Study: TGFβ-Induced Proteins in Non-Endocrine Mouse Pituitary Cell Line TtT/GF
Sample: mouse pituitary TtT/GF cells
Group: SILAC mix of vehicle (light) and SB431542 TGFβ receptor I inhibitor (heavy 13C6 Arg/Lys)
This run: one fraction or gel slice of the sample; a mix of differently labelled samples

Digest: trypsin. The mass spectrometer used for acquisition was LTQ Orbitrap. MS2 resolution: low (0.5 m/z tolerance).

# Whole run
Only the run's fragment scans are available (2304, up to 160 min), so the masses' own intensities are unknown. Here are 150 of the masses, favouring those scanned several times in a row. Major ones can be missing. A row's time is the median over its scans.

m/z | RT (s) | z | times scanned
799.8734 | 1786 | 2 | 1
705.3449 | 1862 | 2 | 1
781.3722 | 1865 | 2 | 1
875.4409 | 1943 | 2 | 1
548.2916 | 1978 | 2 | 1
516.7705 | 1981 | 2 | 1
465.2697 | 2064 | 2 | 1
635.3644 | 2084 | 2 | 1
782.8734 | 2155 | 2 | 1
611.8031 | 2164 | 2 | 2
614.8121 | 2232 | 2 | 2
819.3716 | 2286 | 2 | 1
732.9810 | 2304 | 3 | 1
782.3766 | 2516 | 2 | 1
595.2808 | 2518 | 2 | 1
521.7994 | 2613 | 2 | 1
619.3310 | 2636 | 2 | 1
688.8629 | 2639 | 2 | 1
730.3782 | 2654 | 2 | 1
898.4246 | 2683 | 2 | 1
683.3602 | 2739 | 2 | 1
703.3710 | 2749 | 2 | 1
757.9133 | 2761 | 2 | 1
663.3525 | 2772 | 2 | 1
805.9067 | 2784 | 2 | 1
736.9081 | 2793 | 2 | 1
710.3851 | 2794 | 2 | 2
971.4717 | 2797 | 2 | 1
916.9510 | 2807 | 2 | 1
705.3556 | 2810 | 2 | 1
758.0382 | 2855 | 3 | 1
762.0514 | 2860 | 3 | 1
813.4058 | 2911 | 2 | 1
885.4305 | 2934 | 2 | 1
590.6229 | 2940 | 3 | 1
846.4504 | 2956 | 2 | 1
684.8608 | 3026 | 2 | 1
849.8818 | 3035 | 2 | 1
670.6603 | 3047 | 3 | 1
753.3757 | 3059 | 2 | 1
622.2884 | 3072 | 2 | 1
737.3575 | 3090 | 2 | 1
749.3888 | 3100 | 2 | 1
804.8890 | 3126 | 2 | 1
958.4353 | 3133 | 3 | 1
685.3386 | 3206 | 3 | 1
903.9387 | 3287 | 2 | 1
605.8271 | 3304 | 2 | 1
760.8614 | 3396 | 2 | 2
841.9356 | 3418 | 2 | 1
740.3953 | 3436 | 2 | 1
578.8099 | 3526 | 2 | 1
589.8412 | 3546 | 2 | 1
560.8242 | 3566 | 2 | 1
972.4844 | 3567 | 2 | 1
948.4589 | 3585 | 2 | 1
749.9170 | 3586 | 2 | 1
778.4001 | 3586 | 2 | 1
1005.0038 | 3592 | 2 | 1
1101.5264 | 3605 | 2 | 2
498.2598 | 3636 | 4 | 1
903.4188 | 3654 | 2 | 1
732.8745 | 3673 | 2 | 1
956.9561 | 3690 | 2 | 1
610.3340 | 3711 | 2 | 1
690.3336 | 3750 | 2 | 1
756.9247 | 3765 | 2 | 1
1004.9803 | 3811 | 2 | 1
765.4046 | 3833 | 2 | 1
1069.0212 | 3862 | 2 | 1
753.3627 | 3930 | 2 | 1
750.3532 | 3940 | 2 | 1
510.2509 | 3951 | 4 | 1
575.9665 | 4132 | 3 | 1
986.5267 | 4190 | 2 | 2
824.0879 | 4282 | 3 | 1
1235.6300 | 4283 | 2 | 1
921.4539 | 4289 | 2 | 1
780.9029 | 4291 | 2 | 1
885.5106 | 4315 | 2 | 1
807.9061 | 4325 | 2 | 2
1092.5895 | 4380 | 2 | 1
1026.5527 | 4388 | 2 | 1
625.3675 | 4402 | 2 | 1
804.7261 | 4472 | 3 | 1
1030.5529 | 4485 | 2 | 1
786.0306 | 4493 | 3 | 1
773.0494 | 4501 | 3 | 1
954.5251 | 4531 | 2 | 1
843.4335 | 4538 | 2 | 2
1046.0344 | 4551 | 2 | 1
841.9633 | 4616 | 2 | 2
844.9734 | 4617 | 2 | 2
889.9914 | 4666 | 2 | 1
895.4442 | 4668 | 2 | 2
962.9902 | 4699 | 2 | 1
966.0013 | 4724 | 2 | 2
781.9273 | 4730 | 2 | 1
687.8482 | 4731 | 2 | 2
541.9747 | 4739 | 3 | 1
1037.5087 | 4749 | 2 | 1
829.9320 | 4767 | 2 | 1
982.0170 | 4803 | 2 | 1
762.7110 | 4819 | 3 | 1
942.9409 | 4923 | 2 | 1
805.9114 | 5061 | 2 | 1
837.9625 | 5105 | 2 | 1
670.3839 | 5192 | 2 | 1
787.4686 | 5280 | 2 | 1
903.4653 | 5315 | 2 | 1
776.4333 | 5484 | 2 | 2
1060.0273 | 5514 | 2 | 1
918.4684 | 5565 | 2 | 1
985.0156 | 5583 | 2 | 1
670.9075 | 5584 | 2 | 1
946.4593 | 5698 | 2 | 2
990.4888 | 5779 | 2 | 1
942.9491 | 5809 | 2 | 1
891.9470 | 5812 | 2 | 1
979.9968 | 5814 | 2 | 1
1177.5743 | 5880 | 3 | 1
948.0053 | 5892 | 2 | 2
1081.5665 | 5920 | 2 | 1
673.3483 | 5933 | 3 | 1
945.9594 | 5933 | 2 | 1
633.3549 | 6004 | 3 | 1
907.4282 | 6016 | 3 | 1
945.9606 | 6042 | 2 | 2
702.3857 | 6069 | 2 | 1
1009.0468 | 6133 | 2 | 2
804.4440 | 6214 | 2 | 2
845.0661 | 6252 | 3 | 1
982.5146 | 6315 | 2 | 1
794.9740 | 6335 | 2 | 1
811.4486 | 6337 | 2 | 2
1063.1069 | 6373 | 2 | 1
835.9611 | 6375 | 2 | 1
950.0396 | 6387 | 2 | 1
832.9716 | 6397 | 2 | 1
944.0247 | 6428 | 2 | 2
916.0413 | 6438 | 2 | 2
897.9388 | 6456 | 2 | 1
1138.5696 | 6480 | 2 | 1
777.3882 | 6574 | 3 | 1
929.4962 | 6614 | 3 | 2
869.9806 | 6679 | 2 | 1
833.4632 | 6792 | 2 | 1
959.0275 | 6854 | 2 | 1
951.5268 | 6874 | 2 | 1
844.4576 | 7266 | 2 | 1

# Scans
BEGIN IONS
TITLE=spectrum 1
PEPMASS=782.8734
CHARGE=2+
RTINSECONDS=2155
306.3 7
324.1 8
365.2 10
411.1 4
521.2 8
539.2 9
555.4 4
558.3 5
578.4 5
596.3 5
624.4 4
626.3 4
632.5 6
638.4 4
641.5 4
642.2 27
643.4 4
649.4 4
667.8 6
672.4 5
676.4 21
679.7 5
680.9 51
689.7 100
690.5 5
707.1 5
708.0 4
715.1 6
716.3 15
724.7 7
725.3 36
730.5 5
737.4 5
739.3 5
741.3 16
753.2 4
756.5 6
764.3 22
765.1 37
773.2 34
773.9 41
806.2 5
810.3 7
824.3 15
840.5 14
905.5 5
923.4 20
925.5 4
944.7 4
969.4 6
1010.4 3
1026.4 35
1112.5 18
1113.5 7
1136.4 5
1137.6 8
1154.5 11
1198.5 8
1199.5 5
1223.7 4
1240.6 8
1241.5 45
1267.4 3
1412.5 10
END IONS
Candidates: {"DAHSQGEVVSC(+57.02)LEK(+6.02)": 0.99}
Source protein: Golgi apparatus protein 1 (Glg1, Q61543)
Marked peaks:
* 642.2 = y5+
* 741.3 = y6+
* 840.5 = y7+
* 969.4 = y8+
* 1026.4 = y9+
* 1154.5 = y10+
* 1241.5 = y11+
* 689.7 = y12++
* 324.1 = b3+
* 411.1 = b4+
* 539.2 = b5+
* 596.3 = b6+
* 824.3 = b8+
* 923.4 = b9+
* 1010.4 = b10+
* 1412.5 = b13+
* 1136.4 = y10-H2O+
* 1137.6 = y10-NH3+
* 680.9 = y12-H2O++
* 716.3 = y13-H2O++
* 521.2 = b5-H2O+
* 806.2 = b8-H2O+
* 725.3 = y13++ or b7+
* 773.9 = p-H2O++
* 643.4 = y5+ iso1

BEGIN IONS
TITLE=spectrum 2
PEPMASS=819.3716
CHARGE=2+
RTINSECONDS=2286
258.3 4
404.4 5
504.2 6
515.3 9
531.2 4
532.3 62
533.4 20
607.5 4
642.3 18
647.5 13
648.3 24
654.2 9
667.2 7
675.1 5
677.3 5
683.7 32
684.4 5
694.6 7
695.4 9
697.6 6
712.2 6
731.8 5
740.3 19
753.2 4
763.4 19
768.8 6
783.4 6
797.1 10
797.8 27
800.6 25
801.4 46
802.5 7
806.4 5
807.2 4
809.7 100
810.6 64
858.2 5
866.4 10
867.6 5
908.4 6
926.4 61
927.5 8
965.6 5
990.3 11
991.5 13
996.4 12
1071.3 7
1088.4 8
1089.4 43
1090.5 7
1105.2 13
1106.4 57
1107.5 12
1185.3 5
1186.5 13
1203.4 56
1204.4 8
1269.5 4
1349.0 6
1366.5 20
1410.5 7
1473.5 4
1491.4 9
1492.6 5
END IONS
Candidates: {"TGLYNYYDDEKEK": 0.99}
Source protein: Serpin H1 (Serpinh1, P19324)
Marked peaks:
* 404.4 = y3+
* 648.3 = y5+
* 763.4 = y6+
* 926.4 = y7+
* 1089.4 = y8+
* 1203.4 = y9+
* 1366.5 = y10+
* 683.7 = y10++
* 740.3 = y11++
* 768.8 = y12++
* 712.2 = b6+
* 990.3 = b8+
* 1105.2 = b9+
* 1491.4 = b12+
* 515.3 = y4-H2O+
* 908.4 = y7-H2O+
* 1071.3 = y8-H2O+
* 1186.5 = y9-NH3+
* 531.2 = b5-H2O+
* 532.3 = b5-NH3+
* 695.4 = b6-NH3+
* 858.2 = b7-NH3+
* 1088.4 = b9-NH3+
* 1473.5 = b12-H2O+
* 927.5 = y7+ iso1
* 1090.5 = y8+ iso1
* 1204.4 = y9+ iso1
* 1492.6 = b12+ iso1

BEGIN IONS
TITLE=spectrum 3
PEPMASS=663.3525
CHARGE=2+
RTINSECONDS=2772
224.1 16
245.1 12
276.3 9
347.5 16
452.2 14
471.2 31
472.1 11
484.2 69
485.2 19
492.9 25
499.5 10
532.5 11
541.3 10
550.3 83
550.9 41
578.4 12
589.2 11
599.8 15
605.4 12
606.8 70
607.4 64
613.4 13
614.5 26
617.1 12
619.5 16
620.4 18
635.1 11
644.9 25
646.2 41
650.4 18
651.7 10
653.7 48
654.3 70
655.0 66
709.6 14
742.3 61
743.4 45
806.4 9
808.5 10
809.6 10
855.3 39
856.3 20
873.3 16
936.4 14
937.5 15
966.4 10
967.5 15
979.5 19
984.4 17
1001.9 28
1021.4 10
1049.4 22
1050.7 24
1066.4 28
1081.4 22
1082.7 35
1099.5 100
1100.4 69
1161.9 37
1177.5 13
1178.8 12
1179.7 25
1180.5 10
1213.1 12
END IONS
Candidates: {"ILDEIEEHSIK": 0.99}
Source protein: Septin-2 (Septin2, P42208)
Marked peaks:
* 484.2 = y4+
* 613.4 = y5+
* 742.3 = y6+
* 855.3 = y7+
* 984.4 = y8+
* 492.9 = y8++
* 1099.5 = y9+
* 550.3 = y9++
* 606.8 = y10++
* 471.2 = b4+
* 979.5 = b8+
* 1066.4 = b9+
* 966.4 = y8-H2O+
* 654.3 = p-H2O++
* 472.1 = b4+ iso1
* 485.2 = y4+ iso1
* 856.3 = y7+ iso1
* 1100.4 = y9+ iso1

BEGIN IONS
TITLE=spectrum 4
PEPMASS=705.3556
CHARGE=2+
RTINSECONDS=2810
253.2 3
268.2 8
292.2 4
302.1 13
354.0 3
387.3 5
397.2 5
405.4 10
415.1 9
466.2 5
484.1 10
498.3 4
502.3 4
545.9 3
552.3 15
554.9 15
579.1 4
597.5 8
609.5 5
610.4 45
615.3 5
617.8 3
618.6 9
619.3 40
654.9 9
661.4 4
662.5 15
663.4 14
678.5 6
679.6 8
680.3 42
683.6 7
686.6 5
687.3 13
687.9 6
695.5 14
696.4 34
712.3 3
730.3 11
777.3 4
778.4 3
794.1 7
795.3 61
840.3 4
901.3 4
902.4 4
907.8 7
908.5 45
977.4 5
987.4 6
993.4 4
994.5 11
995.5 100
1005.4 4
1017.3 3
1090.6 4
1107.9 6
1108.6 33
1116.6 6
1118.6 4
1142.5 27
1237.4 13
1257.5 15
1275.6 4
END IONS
Candidates: {"TAELSLDQFHDK(+6.02)": 0.99}
Source protein: Calnexin (Canx, P35564)
Marked peaks:
* 268.2 = y2+
* 405.4 = y3+
* 552.3 = y4+
* 680.3 = y5+
* 795.3 = y6+
* 908.5 = y7+
* 995.5 = y8+
* 498.3 = y8++
* 1108.6 = y9+
* 554.9 = y9++
* 1237.4 = y10+
* 619.3 = y10++
* 654.9 = y11++
* 302.1 = b3+
* 415.1 = b4+
* 502.3 = b5+
* 615.3 = b6+
* 730.3 = b7+
* 1005.4 = b9+
* 1142.5 = b10+
* 1257.5 = b11+
* 777.3 = y6-H2O+
* 1090.6 = y9-H2O+
* 610.4 = y10-H2O++
* 397.2 = b4-H2O+
* 484.1 = b5-H2O+
* 712.3 = b7-H2O+
* 840.3 = b8-H2O+
* 987.4 = b9-H2O+
* 696.4 = p-H2O++

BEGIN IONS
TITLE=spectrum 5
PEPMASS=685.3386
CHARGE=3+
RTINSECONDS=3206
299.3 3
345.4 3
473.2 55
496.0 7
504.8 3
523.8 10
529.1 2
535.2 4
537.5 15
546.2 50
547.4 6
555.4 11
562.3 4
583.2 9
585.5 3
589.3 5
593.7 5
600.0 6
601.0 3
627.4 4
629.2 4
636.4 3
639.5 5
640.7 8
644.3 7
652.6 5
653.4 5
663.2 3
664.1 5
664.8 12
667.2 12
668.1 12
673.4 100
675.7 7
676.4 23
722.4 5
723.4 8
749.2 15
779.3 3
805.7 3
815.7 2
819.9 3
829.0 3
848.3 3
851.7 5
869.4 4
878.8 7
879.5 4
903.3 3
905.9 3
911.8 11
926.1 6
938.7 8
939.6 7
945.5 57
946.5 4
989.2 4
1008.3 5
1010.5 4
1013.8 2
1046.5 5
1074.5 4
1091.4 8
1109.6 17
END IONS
Candidates: {"NALVSHLDGTTPVC(+57.02)EDIGR": 0.99}
Source protein: Cytochrome b-c1 complex subunit 1, mitochondrial (Uqcrc1, Q9CZ13)
Marked peaks:
* 345.4 = y3+
* 589.3 = y5+
* 749.2 = y6+
* 848.3 = y7+
* 945.5 = y8+
* 473.2 = y8++
* 1046.5 = y9+
* 523.8 = y9++
* 829.0 = y15++
* 299.3 = b3+
* 504.8 = b10++
* 1109.6 = b11+
* 555.4 = b11++
* 653.4 = b13++
* 911.8 = b17++
* 546.2 = b11-H2O++
* 946.5 = y8+ iso1

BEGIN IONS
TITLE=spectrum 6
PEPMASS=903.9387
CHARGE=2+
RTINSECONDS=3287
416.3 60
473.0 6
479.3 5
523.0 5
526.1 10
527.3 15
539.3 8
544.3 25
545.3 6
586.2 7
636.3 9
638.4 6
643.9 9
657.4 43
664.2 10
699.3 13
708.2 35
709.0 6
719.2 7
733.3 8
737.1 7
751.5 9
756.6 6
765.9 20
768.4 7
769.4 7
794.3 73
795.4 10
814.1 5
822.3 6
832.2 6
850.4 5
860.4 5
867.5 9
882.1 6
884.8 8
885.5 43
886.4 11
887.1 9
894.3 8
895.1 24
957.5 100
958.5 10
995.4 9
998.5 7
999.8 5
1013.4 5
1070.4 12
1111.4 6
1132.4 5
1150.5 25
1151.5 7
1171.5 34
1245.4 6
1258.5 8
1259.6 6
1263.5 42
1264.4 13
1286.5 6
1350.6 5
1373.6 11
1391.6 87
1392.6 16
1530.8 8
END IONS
Candidates: {"YLDEDTIYHLQPSGR": 0.99}
Source protein: S-adenosylmethionine synthase isoform type-2 (Mat2a, Q3THS6)
Marked peaks:
* 416.3 = y4+
* 544.3 = y5+
* 657.4 = y6+
* 794.3 = y7+
* 957.5 = y8+
* 479.3 = y8++
* 1070.4 = y9+
* 1171.5 = y10+
* 586.2 = y10++
* 1286.5 = y11+
* 643.9 = y11++
* 708.2 = y12++
* 1530.8 = y13+
* 765.9 = y13++
* 636.3 = b5+
* 737.1 = b6+
* 850.4 = b7+
* 1013.4 = b8+
* 1150.5 = b9+
* 1263.5 = b10+
* 1391.6 = b11+
* 526.1 = y5-H2O+
* 699.3 = y12-H2O++
* 719.2 = b6-H2O+
* 995.4 = b8-H2O+
* 1132.4 = b9-H2O+
* 1373.6 = b11-H2O+
* 895.1 = p-H2O++
* 545.3 = y5+ iso1
* 795.4 = y7+ iso1
* 958.5 = y8+ iso1
* 1151.5 = b9+ iso1
* 1264.4 = b10+ iso1
* 1392.6 = b11+ iso1

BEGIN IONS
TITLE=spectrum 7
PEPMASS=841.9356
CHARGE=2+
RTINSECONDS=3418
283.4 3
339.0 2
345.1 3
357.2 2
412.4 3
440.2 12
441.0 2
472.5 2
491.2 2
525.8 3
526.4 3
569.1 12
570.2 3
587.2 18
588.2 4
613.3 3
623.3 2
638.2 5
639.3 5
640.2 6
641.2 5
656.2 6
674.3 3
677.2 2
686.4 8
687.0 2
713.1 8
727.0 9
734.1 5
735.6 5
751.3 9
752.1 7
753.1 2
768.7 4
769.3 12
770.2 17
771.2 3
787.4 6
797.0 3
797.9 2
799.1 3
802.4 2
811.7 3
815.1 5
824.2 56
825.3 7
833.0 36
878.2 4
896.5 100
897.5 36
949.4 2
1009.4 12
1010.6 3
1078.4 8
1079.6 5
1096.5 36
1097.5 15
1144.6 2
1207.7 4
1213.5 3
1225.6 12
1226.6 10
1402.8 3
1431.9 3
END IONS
Candidates: {"ETNLESLPLVDTHSK": 0.99}
Source protein: Vimentin (Vim, P20152)
Marked peaks:
* 686.4 = y6+
* 896.5 = y8+
* 1009.4 = y9+
* 1096.5 = y10+
* 1225.6 = y11+
* 613.3 = y11++
* 727.0 = y13++
* 345.1 = b3+
* 674.3 = b6+
* 787.4 = b7+
* 440.2 = b4-H2O+
* 569.1 = b5-H2O+
* 656.2 = b6-H2O+
* 769.3 = b7-H2O+
* 770.2 = b7-NH3+
* 587.2 = b5+ or y5+
* 833.0 = p-H2O++
* 441.0 = b4-H2O+ iso1
* 771.2 = b7-NH3+ iso1
* 897.5 = y8+ iso1
* 1010.6 = y9+ iso1
* 1097.5 = y10+ iso1
* 1226.6 = y11+ iso1

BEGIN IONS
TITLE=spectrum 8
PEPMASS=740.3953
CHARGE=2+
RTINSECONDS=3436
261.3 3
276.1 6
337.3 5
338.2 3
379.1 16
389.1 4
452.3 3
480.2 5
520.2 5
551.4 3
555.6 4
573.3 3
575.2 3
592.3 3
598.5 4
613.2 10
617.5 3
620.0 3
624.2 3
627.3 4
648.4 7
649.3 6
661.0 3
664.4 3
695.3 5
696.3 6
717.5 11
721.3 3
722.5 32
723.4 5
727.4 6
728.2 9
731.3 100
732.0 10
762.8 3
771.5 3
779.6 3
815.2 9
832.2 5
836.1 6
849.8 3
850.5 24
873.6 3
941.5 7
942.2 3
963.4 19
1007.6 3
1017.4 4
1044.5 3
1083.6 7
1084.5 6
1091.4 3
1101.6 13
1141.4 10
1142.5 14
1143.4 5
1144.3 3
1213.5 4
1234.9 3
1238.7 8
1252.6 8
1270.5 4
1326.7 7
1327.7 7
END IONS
Candidates: {"QLFQLDSPATPEK(+6.02)": 0.99}
Source protein: Xanthine dehydrogenase/oxidase (Xdh, Q00519)
Marked peaks:
* 379.1 = y3+
* 480.2 = y4+
* 551.4 = y5+
* 648.4 = y6+
* 850.5 = y8+
* 963.4 = y9+
* 1238.7 = y11+
* 620.0 = y11++
* 389.1 = b3+
* 1101.6 = b10+
* 1327.7 = b12+
* 613.2 = b5-NH3+
* 727.4 = b6-H2O+
* 1083.6 = b10-H2O+
* 717.5 = y7-H2O+ or a6+
* 731.3 = p-H2O++

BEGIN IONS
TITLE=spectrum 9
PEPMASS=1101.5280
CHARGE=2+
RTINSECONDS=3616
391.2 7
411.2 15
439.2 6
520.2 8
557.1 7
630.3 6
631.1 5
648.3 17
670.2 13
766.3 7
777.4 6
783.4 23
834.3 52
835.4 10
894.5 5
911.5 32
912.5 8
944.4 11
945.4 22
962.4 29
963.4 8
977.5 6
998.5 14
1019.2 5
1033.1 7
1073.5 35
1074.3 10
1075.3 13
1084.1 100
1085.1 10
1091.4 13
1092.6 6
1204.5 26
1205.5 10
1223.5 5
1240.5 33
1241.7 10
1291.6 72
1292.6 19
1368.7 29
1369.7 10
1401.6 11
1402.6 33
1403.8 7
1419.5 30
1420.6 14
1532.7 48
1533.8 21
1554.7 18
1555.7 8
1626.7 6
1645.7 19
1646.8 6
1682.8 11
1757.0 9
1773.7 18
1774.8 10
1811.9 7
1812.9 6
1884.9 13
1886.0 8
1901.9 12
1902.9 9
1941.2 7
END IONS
Candidates: {"HYQQLLQSLEQGEQEESR": 0.99}
Source protein: Plectin (Plec, Q9QXS1)
Marked peaks:
* 391.2 = y3+
* 520.2 = y4+
* 648.3 = y5+
* 777.4 = y6+
* 834.3 = y7+
* 962.4 = y8+
* 1091.4 = y9+
* 1204.5 = y10+
* 1291.6 = y11+
* 1419.5 = y12+
* 1532.7 = y13+
* 1645.7 = y14+
* 1773.7 = y15+
* 1901.9 = y16+
* 1033.1 = y17++
* 557.1 = b4+
* 670.2 = b5+
* 783.4 = b6+
* 911.5 = b7+
* 998.5 = b8+
* 1240.5 = b10+
* 1368.7 = b11+
* 1554.7 = b13+
* 1682.8 = b14+
* 1811.9 = b15+
* 630.3 = y5-H2O+
* 944.4 = y8-H2O+
* 945.4 = y8-NH3+
* 1401.6 = y12-H2O+
* 1402.6 = y12-NH3+
* 1884.9 = y16-NH3+
* 411.2 = b3-H2O+
* 766.3 = b6-NH3+
* 894.5 = b7-NH3+
* 1223.5 = b10-NH3+
* 835.4 = y7+ iso1
* 912.5 = b7+ iso1
* 963.4 = y8+ iso1
* 1205.5 = y10+ iso1
* 1292.6 = y11+ iso1
* 1369.7 = b11+ iso1
* 1403.8 = y12-NH3+ iso1
* 1420.6 = y12+ iso1
* 1533.8 = y13+ iso1
* 1555.7 = b13+ iso1
* 1646.8 = y14+ iso1
* 1774.8 = y15+ iso1
* 1812.9 = b15+ iso1
* 1886.0 = y16-NH3+ iso1
* 1902.9 = y16+ iso1

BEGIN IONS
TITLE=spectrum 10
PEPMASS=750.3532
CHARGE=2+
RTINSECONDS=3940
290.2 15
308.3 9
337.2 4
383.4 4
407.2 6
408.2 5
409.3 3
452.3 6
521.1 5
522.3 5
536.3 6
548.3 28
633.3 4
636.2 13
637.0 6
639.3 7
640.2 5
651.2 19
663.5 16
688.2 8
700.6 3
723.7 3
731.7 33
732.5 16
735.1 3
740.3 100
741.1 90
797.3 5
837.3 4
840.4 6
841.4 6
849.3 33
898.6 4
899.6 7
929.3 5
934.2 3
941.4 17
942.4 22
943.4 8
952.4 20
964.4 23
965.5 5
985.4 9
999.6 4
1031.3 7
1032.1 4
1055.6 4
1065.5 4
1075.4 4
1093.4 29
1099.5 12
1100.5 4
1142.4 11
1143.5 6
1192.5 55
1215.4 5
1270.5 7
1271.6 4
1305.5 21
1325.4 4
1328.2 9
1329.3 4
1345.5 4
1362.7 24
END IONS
Candidates: {"HGIVEDWDLMER": 0.99}
Source protein: Actin-related protein 3 (Actr3, Q99JY9) (or a close relative)
Marked peaks:
* 548.3 = y4+
* 849.3 = y6+
* 964.4 = y7+
* 1093.4 = y8+
* 1192.5 = y9+
* 1305.5 = y10+
* 1362.7 = y11+
* 308.3 = b3+
* 407.2 = b4+
* 536.3 = b5+
* 651.2 = b6+
* 837.3 = b7+
* 952.4 = b8+
* 1065.5 = b9+
* 1075.4 = y8-H2O+
* 1345.5 = y11-NH3+
* 290.2 = b3-H2O+
* 633.3 = b6-H2O+
* 741.1 = p-H2O++
* 965.5 = y7+ iso1

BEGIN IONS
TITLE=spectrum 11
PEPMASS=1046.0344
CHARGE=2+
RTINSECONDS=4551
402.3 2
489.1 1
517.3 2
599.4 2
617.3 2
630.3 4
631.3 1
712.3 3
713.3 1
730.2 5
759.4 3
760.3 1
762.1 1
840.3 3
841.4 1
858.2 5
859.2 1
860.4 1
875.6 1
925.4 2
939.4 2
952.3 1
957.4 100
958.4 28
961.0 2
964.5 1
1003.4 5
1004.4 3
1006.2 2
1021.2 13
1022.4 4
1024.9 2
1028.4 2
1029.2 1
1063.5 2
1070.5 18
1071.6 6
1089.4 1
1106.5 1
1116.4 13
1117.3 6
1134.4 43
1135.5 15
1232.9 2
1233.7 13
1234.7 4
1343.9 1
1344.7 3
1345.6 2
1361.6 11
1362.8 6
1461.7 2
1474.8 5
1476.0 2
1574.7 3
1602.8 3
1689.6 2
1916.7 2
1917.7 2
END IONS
Candidates: {"VAASC(+57.02)GAIQYIPTELDQVR": 0.99}
Source protein: Eukaryotic translation initiation factor 3 subunit M (Eif3m, Q99JX4)
Marked peaks:
* 402.3 = y3+
* 517.3 = y4+
* 630.3 = y5+
* 759.4 = y6+
* 957.4 = y8+
* 1070.5 = y9+
* 1233.7 = y10+
* 1361.6 = y11+
* 1474.8 = y12+
* 1602.8 = y14+
* 961.0 = y17++
* 730.2 = b8+
* 858.2 = b9+
* 1021.2 = b10+
* 1134.4 = b11+
* 1461.7 = b14+
* 1574.7 = b15+
* 1916.7 = b18+
* 939.4 = y8-H2O+
* 1344.7 = y11-NH3+
* 599.4 = b7-H2O+
* 712.3 = b8-H2O+
* 840.3 = b9-H2O+
* 1003.4 = b10-H2O+
* 1116.4 = b11-H2O+
* 631.3 = y5+ iso1
* 713.3 = b8-H2O+ iso1
* 760.3 = y6+ iso1
* 859.2 = b9+ iso1
* 958.4 = y8+ iso1
* 1071.6 = y9+ iso1
* 1135.5 = b11+ iso1
* 1234.7 = y10+ iso1
* 1345.6 = y11-NH3+ iso1
* 1362.8 = y11+ iso1
* 1476.0 = y12+ iso1
* 1917.7 = b18+ iso1

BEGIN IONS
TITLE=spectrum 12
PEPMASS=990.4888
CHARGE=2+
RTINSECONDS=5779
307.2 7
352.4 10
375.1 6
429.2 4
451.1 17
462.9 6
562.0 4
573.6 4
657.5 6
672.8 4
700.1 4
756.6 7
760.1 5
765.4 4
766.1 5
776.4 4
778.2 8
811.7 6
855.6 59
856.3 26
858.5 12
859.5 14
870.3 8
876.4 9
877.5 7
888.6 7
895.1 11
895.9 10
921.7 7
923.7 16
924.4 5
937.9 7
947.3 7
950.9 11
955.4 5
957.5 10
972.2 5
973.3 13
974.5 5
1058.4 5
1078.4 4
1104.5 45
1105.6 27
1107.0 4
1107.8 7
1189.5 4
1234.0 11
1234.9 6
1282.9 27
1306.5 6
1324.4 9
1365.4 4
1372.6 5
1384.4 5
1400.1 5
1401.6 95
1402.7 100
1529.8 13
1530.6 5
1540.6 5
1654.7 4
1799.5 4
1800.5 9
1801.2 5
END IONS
Candidates: {"GFFVQPTVFSNVTDEMR(+6.02)": 0.99}
Source protein: Aldehyde dehydrogenase 1A1 (Aldh1a1, P24549) (or a close relative)
Marked peaks:
* 657.5 = y5+
* 870.3 = y7+
* 957.5 = y8+
* 1104.5 = y9+
* 1401.6 = y12+
* 1529.8 = y13+
* 765.4 = y13++
* 888.6 = y15++
* 352.4 = b3+
* 451.1 = b4+
* 876.4 = b8+
* 858.5 = b8-H2O+
* 859.5 = b8-NH3+
* 1306.5 = b12-NH3+
* 1105.6 = y9+ iso1
* 1402.7 = y12+ iso1
* 1530.6 = y13+ iso1

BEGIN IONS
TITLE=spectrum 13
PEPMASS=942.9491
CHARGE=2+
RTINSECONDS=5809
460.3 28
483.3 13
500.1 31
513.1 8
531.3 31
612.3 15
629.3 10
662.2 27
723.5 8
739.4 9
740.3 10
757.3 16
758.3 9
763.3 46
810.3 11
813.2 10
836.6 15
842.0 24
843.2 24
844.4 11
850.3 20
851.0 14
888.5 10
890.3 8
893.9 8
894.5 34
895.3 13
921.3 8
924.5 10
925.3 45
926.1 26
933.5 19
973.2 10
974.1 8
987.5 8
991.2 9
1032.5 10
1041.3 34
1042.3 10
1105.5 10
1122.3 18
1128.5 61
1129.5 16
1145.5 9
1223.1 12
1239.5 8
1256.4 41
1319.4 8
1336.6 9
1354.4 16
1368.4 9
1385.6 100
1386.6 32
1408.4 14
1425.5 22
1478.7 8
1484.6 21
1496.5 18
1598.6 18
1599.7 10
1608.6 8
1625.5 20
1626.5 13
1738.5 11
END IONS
Candidates: {"NATNVEQSFMTMAAEIK": 0.99}
Source protein: Ras-related protein Rab-1A (Rab1a, P62821)
Marked peaks:
* 460.3 = y4+
* 531.3 = y5+
* 662.2 = y6+
* 763.3 = y7+
* 894.5 = y8+
* 1041.3 = y9+
* 1128.5 = y10+
* 1256.4 = y11+
* 1385.6 = y12+
* 1484.6 = y13+
* 1598.6 = y14+
* 850.3 = y15++
* 500.1 = b5+
* 757.3 = b7+
* 1122.3 = b10+
* 1354.4 = b12+
* 1425.5 = b13+
* 1496.5 = b14+
* 1625.5 = b15+
* 1738.5 = b16+
* 1239.5 = y11-NH3+
* 483.3 = b5-NH3+
* 739.4 = b7-H2O+
* 740.3 = b7-NH3+
* 1408.4 = b13-NH3+
* 1478.7 = b14-H2O+
* 1608.6 = b15-NH3+
* 758.3 = b7+ iso1
* 895.3 = y8+ iso1
* 1042.3 = y9+ iso1
* 1129.5 = y10+ iso1
* 1386.6 = y12+ iso1
* 1599.7 = y14+ iso1
* 1626.5 = b15+ iso1

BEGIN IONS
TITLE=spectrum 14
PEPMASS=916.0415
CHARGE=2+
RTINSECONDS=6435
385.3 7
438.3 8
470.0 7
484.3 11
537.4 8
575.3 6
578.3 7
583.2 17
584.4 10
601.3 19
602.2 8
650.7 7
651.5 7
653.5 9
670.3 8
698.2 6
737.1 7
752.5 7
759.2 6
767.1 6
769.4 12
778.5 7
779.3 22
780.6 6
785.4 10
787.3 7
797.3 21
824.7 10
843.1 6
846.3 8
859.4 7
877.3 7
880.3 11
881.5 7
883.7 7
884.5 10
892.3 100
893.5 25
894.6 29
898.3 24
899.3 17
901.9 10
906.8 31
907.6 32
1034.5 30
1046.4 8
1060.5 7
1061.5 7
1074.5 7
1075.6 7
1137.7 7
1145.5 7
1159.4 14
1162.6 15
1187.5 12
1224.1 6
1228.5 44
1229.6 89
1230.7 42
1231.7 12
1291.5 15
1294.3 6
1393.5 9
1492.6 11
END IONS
Candidates: {"VLTILEQIPGMVVVADK(+6.02)": 0.99}
Source protein: Putative phospholipase B-like 2 (Plbd2, Q3TCN2)
Marked peaks:
* 438.3 = y4+
* 537.4 = y5+
* 1034.5 = y10+
* 1162.6 = y11+
* 1291.5 = y12+
* 797.3 = b7+
* 1393.5 = b13+
* 1492.6 = b14+
* 1145.5 = y11-NH3+
* 779.3 = b7-H2O+
* 892.3 = b8-H2O+
* 893.5 = b8-NH3+
* 1046.4 = b10-H2O+
* 769.4 = a7+
* 906.8 = p-H2O++

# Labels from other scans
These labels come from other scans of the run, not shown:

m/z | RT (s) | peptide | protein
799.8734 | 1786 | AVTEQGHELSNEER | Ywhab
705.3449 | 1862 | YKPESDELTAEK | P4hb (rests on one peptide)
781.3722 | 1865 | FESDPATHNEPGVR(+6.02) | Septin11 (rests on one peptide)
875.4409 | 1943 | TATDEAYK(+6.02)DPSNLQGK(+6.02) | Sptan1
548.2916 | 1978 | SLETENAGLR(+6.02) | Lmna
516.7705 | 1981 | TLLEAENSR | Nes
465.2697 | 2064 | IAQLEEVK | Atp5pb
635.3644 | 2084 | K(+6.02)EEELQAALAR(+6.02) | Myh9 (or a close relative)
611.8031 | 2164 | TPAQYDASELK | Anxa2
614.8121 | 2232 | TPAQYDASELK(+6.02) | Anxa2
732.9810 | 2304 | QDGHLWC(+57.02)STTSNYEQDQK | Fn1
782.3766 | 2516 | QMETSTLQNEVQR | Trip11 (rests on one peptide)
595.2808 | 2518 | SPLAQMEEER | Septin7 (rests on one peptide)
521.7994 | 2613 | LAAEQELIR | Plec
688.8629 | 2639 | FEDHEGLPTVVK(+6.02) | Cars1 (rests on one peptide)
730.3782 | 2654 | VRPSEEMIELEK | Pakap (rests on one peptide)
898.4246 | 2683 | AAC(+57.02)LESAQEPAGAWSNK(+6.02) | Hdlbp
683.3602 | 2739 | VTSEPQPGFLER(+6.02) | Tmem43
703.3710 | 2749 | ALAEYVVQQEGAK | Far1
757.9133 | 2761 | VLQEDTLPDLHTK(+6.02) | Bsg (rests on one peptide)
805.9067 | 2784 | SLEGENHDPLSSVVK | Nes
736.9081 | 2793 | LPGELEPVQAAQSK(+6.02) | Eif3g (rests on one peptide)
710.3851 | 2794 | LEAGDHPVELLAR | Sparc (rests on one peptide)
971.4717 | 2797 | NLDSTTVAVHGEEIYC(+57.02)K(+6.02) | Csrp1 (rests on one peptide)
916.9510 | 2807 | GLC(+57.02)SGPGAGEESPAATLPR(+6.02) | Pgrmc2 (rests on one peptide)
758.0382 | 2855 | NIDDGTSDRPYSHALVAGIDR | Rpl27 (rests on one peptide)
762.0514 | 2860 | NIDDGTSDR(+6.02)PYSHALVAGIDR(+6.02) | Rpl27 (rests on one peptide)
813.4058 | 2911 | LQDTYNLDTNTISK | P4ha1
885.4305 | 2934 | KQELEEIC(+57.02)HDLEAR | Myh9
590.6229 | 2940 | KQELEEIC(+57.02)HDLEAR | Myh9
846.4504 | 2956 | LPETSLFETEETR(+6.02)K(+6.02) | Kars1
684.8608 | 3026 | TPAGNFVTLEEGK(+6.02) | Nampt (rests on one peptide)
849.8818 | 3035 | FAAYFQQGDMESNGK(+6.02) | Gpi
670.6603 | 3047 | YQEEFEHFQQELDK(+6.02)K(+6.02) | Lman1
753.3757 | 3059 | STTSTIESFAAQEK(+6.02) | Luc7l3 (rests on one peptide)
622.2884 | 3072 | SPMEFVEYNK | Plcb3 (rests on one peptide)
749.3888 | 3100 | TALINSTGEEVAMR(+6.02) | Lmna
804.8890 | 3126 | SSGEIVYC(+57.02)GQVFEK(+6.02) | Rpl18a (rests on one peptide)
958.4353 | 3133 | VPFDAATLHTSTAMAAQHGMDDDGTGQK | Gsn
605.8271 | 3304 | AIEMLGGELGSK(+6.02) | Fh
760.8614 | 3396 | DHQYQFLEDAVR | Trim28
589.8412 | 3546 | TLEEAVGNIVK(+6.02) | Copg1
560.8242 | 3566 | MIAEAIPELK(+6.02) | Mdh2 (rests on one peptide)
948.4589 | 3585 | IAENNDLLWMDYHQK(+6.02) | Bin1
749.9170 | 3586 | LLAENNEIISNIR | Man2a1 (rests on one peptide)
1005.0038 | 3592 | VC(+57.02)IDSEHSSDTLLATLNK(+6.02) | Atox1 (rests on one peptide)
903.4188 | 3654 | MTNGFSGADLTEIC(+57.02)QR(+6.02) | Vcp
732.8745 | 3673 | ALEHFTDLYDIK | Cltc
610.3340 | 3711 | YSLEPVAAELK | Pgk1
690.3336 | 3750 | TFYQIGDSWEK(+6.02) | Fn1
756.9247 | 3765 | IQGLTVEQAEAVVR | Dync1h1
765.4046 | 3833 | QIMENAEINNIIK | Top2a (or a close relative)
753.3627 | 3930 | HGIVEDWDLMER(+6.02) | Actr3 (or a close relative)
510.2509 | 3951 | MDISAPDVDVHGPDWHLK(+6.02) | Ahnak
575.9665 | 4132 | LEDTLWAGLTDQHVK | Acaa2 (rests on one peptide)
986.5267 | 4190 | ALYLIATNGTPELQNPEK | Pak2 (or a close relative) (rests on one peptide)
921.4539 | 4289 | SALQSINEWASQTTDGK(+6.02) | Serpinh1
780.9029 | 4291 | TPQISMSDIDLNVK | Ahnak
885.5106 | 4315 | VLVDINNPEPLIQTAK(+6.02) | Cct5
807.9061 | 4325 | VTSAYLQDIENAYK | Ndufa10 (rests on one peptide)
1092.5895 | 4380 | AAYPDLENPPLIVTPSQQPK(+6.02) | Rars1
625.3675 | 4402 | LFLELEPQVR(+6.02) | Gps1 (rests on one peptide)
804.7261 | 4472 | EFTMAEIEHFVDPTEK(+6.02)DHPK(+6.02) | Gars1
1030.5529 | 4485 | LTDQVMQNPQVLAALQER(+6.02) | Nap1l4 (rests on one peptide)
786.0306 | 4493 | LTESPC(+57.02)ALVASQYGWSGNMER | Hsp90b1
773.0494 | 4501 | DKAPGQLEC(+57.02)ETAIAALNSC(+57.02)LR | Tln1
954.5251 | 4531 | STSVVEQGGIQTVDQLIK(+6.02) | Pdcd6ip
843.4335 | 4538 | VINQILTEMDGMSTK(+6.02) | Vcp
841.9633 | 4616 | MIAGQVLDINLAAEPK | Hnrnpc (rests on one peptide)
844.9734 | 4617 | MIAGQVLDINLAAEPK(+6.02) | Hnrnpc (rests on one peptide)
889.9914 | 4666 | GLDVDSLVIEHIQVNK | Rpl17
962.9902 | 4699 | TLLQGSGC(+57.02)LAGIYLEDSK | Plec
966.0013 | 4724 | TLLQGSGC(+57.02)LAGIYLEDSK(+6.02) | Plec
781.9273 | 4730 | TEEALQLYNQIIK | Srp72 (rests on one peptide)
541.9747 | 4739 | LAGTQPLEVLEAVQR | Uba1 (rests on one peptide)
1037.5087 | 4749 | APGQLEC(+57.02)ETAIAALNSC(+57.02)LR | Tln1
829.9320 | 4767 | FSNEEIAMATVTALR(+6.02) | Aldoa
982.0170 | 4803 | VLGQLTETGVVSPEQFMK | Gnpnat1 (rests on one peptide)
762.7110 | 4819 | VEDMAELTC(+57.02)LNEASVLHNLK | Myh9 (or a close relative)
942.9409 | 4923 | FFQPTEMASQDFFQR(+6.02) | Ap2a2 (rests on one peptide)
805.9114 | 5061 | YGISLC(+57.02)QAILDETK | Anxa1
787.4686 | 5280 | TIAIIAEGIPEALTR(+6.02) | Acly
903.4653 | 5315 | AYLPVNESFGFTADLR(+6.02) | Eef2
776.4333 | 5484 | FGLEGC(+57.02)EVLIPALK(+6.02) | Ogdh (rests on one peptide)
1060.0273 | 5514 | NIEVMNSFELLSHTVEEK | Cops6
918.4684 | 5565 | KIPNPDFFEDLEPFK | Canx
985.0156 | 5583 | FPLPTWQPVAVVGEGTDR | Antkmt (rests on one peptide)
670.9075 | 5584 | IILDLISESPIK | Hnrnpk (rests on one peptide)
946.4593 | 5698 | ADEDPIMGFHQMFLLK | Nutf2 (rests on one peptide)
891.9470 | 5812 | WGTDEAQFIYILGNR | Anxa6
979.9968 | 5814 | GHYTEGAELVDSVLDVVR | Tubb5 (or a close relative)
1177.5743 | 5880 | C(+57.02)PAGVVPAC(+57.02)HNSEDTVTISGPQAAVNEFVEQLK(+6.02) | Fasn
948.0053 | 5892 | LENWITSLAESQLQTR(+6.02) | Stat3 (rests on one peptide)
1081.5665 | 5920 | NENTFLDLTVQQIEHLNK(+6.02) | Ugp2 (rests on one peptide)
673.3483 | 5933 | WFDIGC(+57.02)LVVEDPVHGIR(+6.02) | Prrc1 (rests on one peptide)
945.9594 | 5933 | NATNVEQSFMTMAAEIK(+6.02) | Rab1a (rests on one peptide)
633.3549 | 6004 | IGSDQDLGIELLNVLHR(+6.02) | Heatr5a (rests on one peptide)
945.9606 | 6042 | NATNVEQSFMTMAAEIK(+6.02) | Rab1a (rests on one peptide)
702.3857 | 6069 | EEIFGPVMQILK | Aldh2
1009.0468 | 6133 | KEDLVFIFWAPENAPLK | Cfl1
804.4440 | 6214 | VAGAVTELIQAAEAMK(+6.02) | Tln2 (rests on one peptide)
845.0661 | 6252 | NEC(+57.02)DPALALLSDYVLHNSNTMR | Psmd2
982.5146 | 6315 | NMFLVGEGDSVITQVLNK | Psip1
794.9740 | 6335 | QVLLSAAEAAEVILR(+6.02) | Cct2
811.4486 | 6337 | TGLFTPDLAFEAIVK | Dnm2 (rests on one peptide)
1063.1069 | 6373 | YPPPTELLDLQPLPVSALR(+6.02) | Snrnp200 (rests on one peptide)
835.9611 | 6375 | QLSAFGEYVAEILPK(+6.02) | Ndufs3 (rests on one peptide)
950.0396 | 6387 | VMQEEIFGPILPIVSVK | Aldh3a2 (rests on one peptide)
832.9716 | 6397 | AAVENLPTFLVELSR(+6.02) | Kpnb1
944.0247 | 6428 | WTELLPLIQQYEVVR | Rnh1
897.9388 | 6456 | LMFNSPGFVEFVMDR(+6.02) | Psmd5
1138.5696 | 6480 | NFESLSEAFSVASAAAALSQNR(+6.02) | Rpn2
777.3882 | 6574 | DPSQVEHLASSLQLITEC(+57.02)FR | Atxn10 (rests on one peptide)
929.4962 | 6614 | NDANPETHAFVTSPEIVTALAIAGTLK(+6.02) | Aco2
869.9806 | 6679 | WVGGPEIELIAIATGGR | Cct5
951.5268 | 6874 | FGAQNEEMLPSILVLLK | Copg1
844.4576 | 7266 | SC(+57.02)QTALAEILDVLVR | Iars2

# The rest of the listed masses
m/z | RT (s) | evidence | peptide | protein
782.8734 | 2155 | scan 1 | DAHSQGEVVSC(+57.02)LEK(+6.02) | Glg1
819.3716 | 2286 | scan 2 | TGLYNYYDDEKEK | Serpinh1
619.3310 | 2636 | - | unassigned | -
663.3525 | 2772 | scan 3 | ILDEIEEHSIK | Septin2
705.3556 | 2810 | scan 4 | TAELSLDQFHDK(+6.02) | Canx
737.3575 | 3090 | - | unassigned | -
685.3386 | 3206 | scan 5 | NALVSHLDGTTPVC(+57.02)EDIGR | Uqcrc1
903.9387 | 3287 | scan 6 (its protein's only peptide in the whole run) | YLDEDTIYHLQPSGR | Mat2a (rests on one peptide)
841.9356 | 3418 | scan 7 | ETNLESLPLVDTHSK | Vim
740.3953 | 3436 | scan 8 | QLFQLDSPATPEK(+6.02) | Xdh
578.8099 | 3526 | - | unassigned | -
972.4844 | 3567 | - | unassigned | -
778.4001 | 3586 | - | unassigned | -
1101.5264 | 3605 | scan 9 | HYQQLLQSLEQGEQEESR | Plec
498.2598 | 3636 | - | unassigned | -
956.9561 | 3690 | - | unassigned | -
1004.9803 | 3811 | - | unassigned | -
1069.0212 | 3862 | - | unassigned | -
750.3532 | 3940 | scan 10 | HGIVEDWDLMER | Actr3 (or a close relative)
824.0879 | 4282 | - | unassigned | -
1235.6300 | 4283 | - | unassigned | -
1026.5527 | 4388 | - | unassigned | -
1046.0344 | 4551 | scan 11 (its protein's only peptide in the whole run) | VAASC(+57.02)GAIQYIPTELDQVR | Eif3m (rests on one peptide)
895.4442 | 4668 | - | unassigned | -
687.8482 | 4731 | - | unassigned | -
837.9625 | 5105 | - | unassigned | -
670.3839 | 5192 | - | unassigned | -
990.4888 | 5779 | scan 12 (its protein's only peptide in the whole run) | GFFVQPTVFSNVTDEMR(+6.02) | Aldh1a1 (or a close relative) (rests on one peptide)
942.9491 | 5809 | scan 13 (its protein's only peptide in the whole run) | NATNVEQSFMTMAAEIK | Rab1a (rests on one peptide)
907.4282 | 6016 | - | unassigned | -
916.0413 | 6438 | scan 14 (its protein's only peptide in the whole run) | VLTILEQIPGMVVVADK(+6.02) | Plbd2 (rests on one peptide)
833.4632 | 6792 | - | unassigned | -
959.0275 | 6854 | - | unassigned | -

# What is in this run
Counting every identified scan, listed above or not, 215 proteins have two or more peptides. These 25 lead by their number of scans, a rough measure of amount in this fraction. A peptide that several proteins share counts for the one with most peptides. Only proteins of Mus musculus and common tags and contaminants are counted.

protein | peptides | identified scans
Vimentin (Vim, P20152) | 8 | 100
Pyruvate kinase PKM (Pkm, P52480) | 5 | 33
Plectin (Plec, Q9QXS1) | 15 | 29
Alpha-enolase (Eno1, P17182) | 3 | 29
Endoplasmic reticulum chaperone BiP (Hspa5, P20029) | 9 | 24
Myosin-9 (Myh9, Q8VDD5) | 9 | 18
Talin-1 (Tln1, P26039) | 11 | 17
AHNAK nucleoprotein (Ahnak, E9Q616) | 10 | 16
Filamin-A (Flna, Q8BTM8) | 8 | 15
Fibronectin (Fn1, P11276) | 5 | 15
Annexin A2 (Anxa2, P07356) | 3 | 15
Spectrin beta chain, non-erythrocytic 1 (Sptbn1, Q62261) | 7 | 14
Fructose-bisphosphate aldolase A (Aldoa, P05064) | 4 | 13
Filamin-B (Flnb, Q80X90) | 7 | 12
Actin, cytoplasmic 2 (Actg1, P63260) (or a close relative) | 5 | 12
Alpha-actinin-4 (Actn4, P57780) | 8 | 10
Spectrin alpha chain, non-erythrocytic 1 (Sptan1, P16546) | 8 | 10
Transitional endoplasmic reticulum ATPase (Vcp, Q01853) | 5 | 10
Clathrin heavy chain 1 (Cltc, Q68FD5) | 5 | 10
Endoplasmin (Hsp90b1, P08113) | 4 | 10
Cofilin-1 (Cfl1, P18760) | 3 | 10
Serpin H1 (Serpinh1, P19324) | 3 | 10
Small ribosomal subunit protein uS2 (Rpsa, P14206) | 3 | 10
Ribosome-binding protein 1 (Rrbp1, Q99PL5) | 6 | 9
Bifunctional glutamate/proline--tRNA ligase (Eprs1, Q8CGC7) | 5 | 9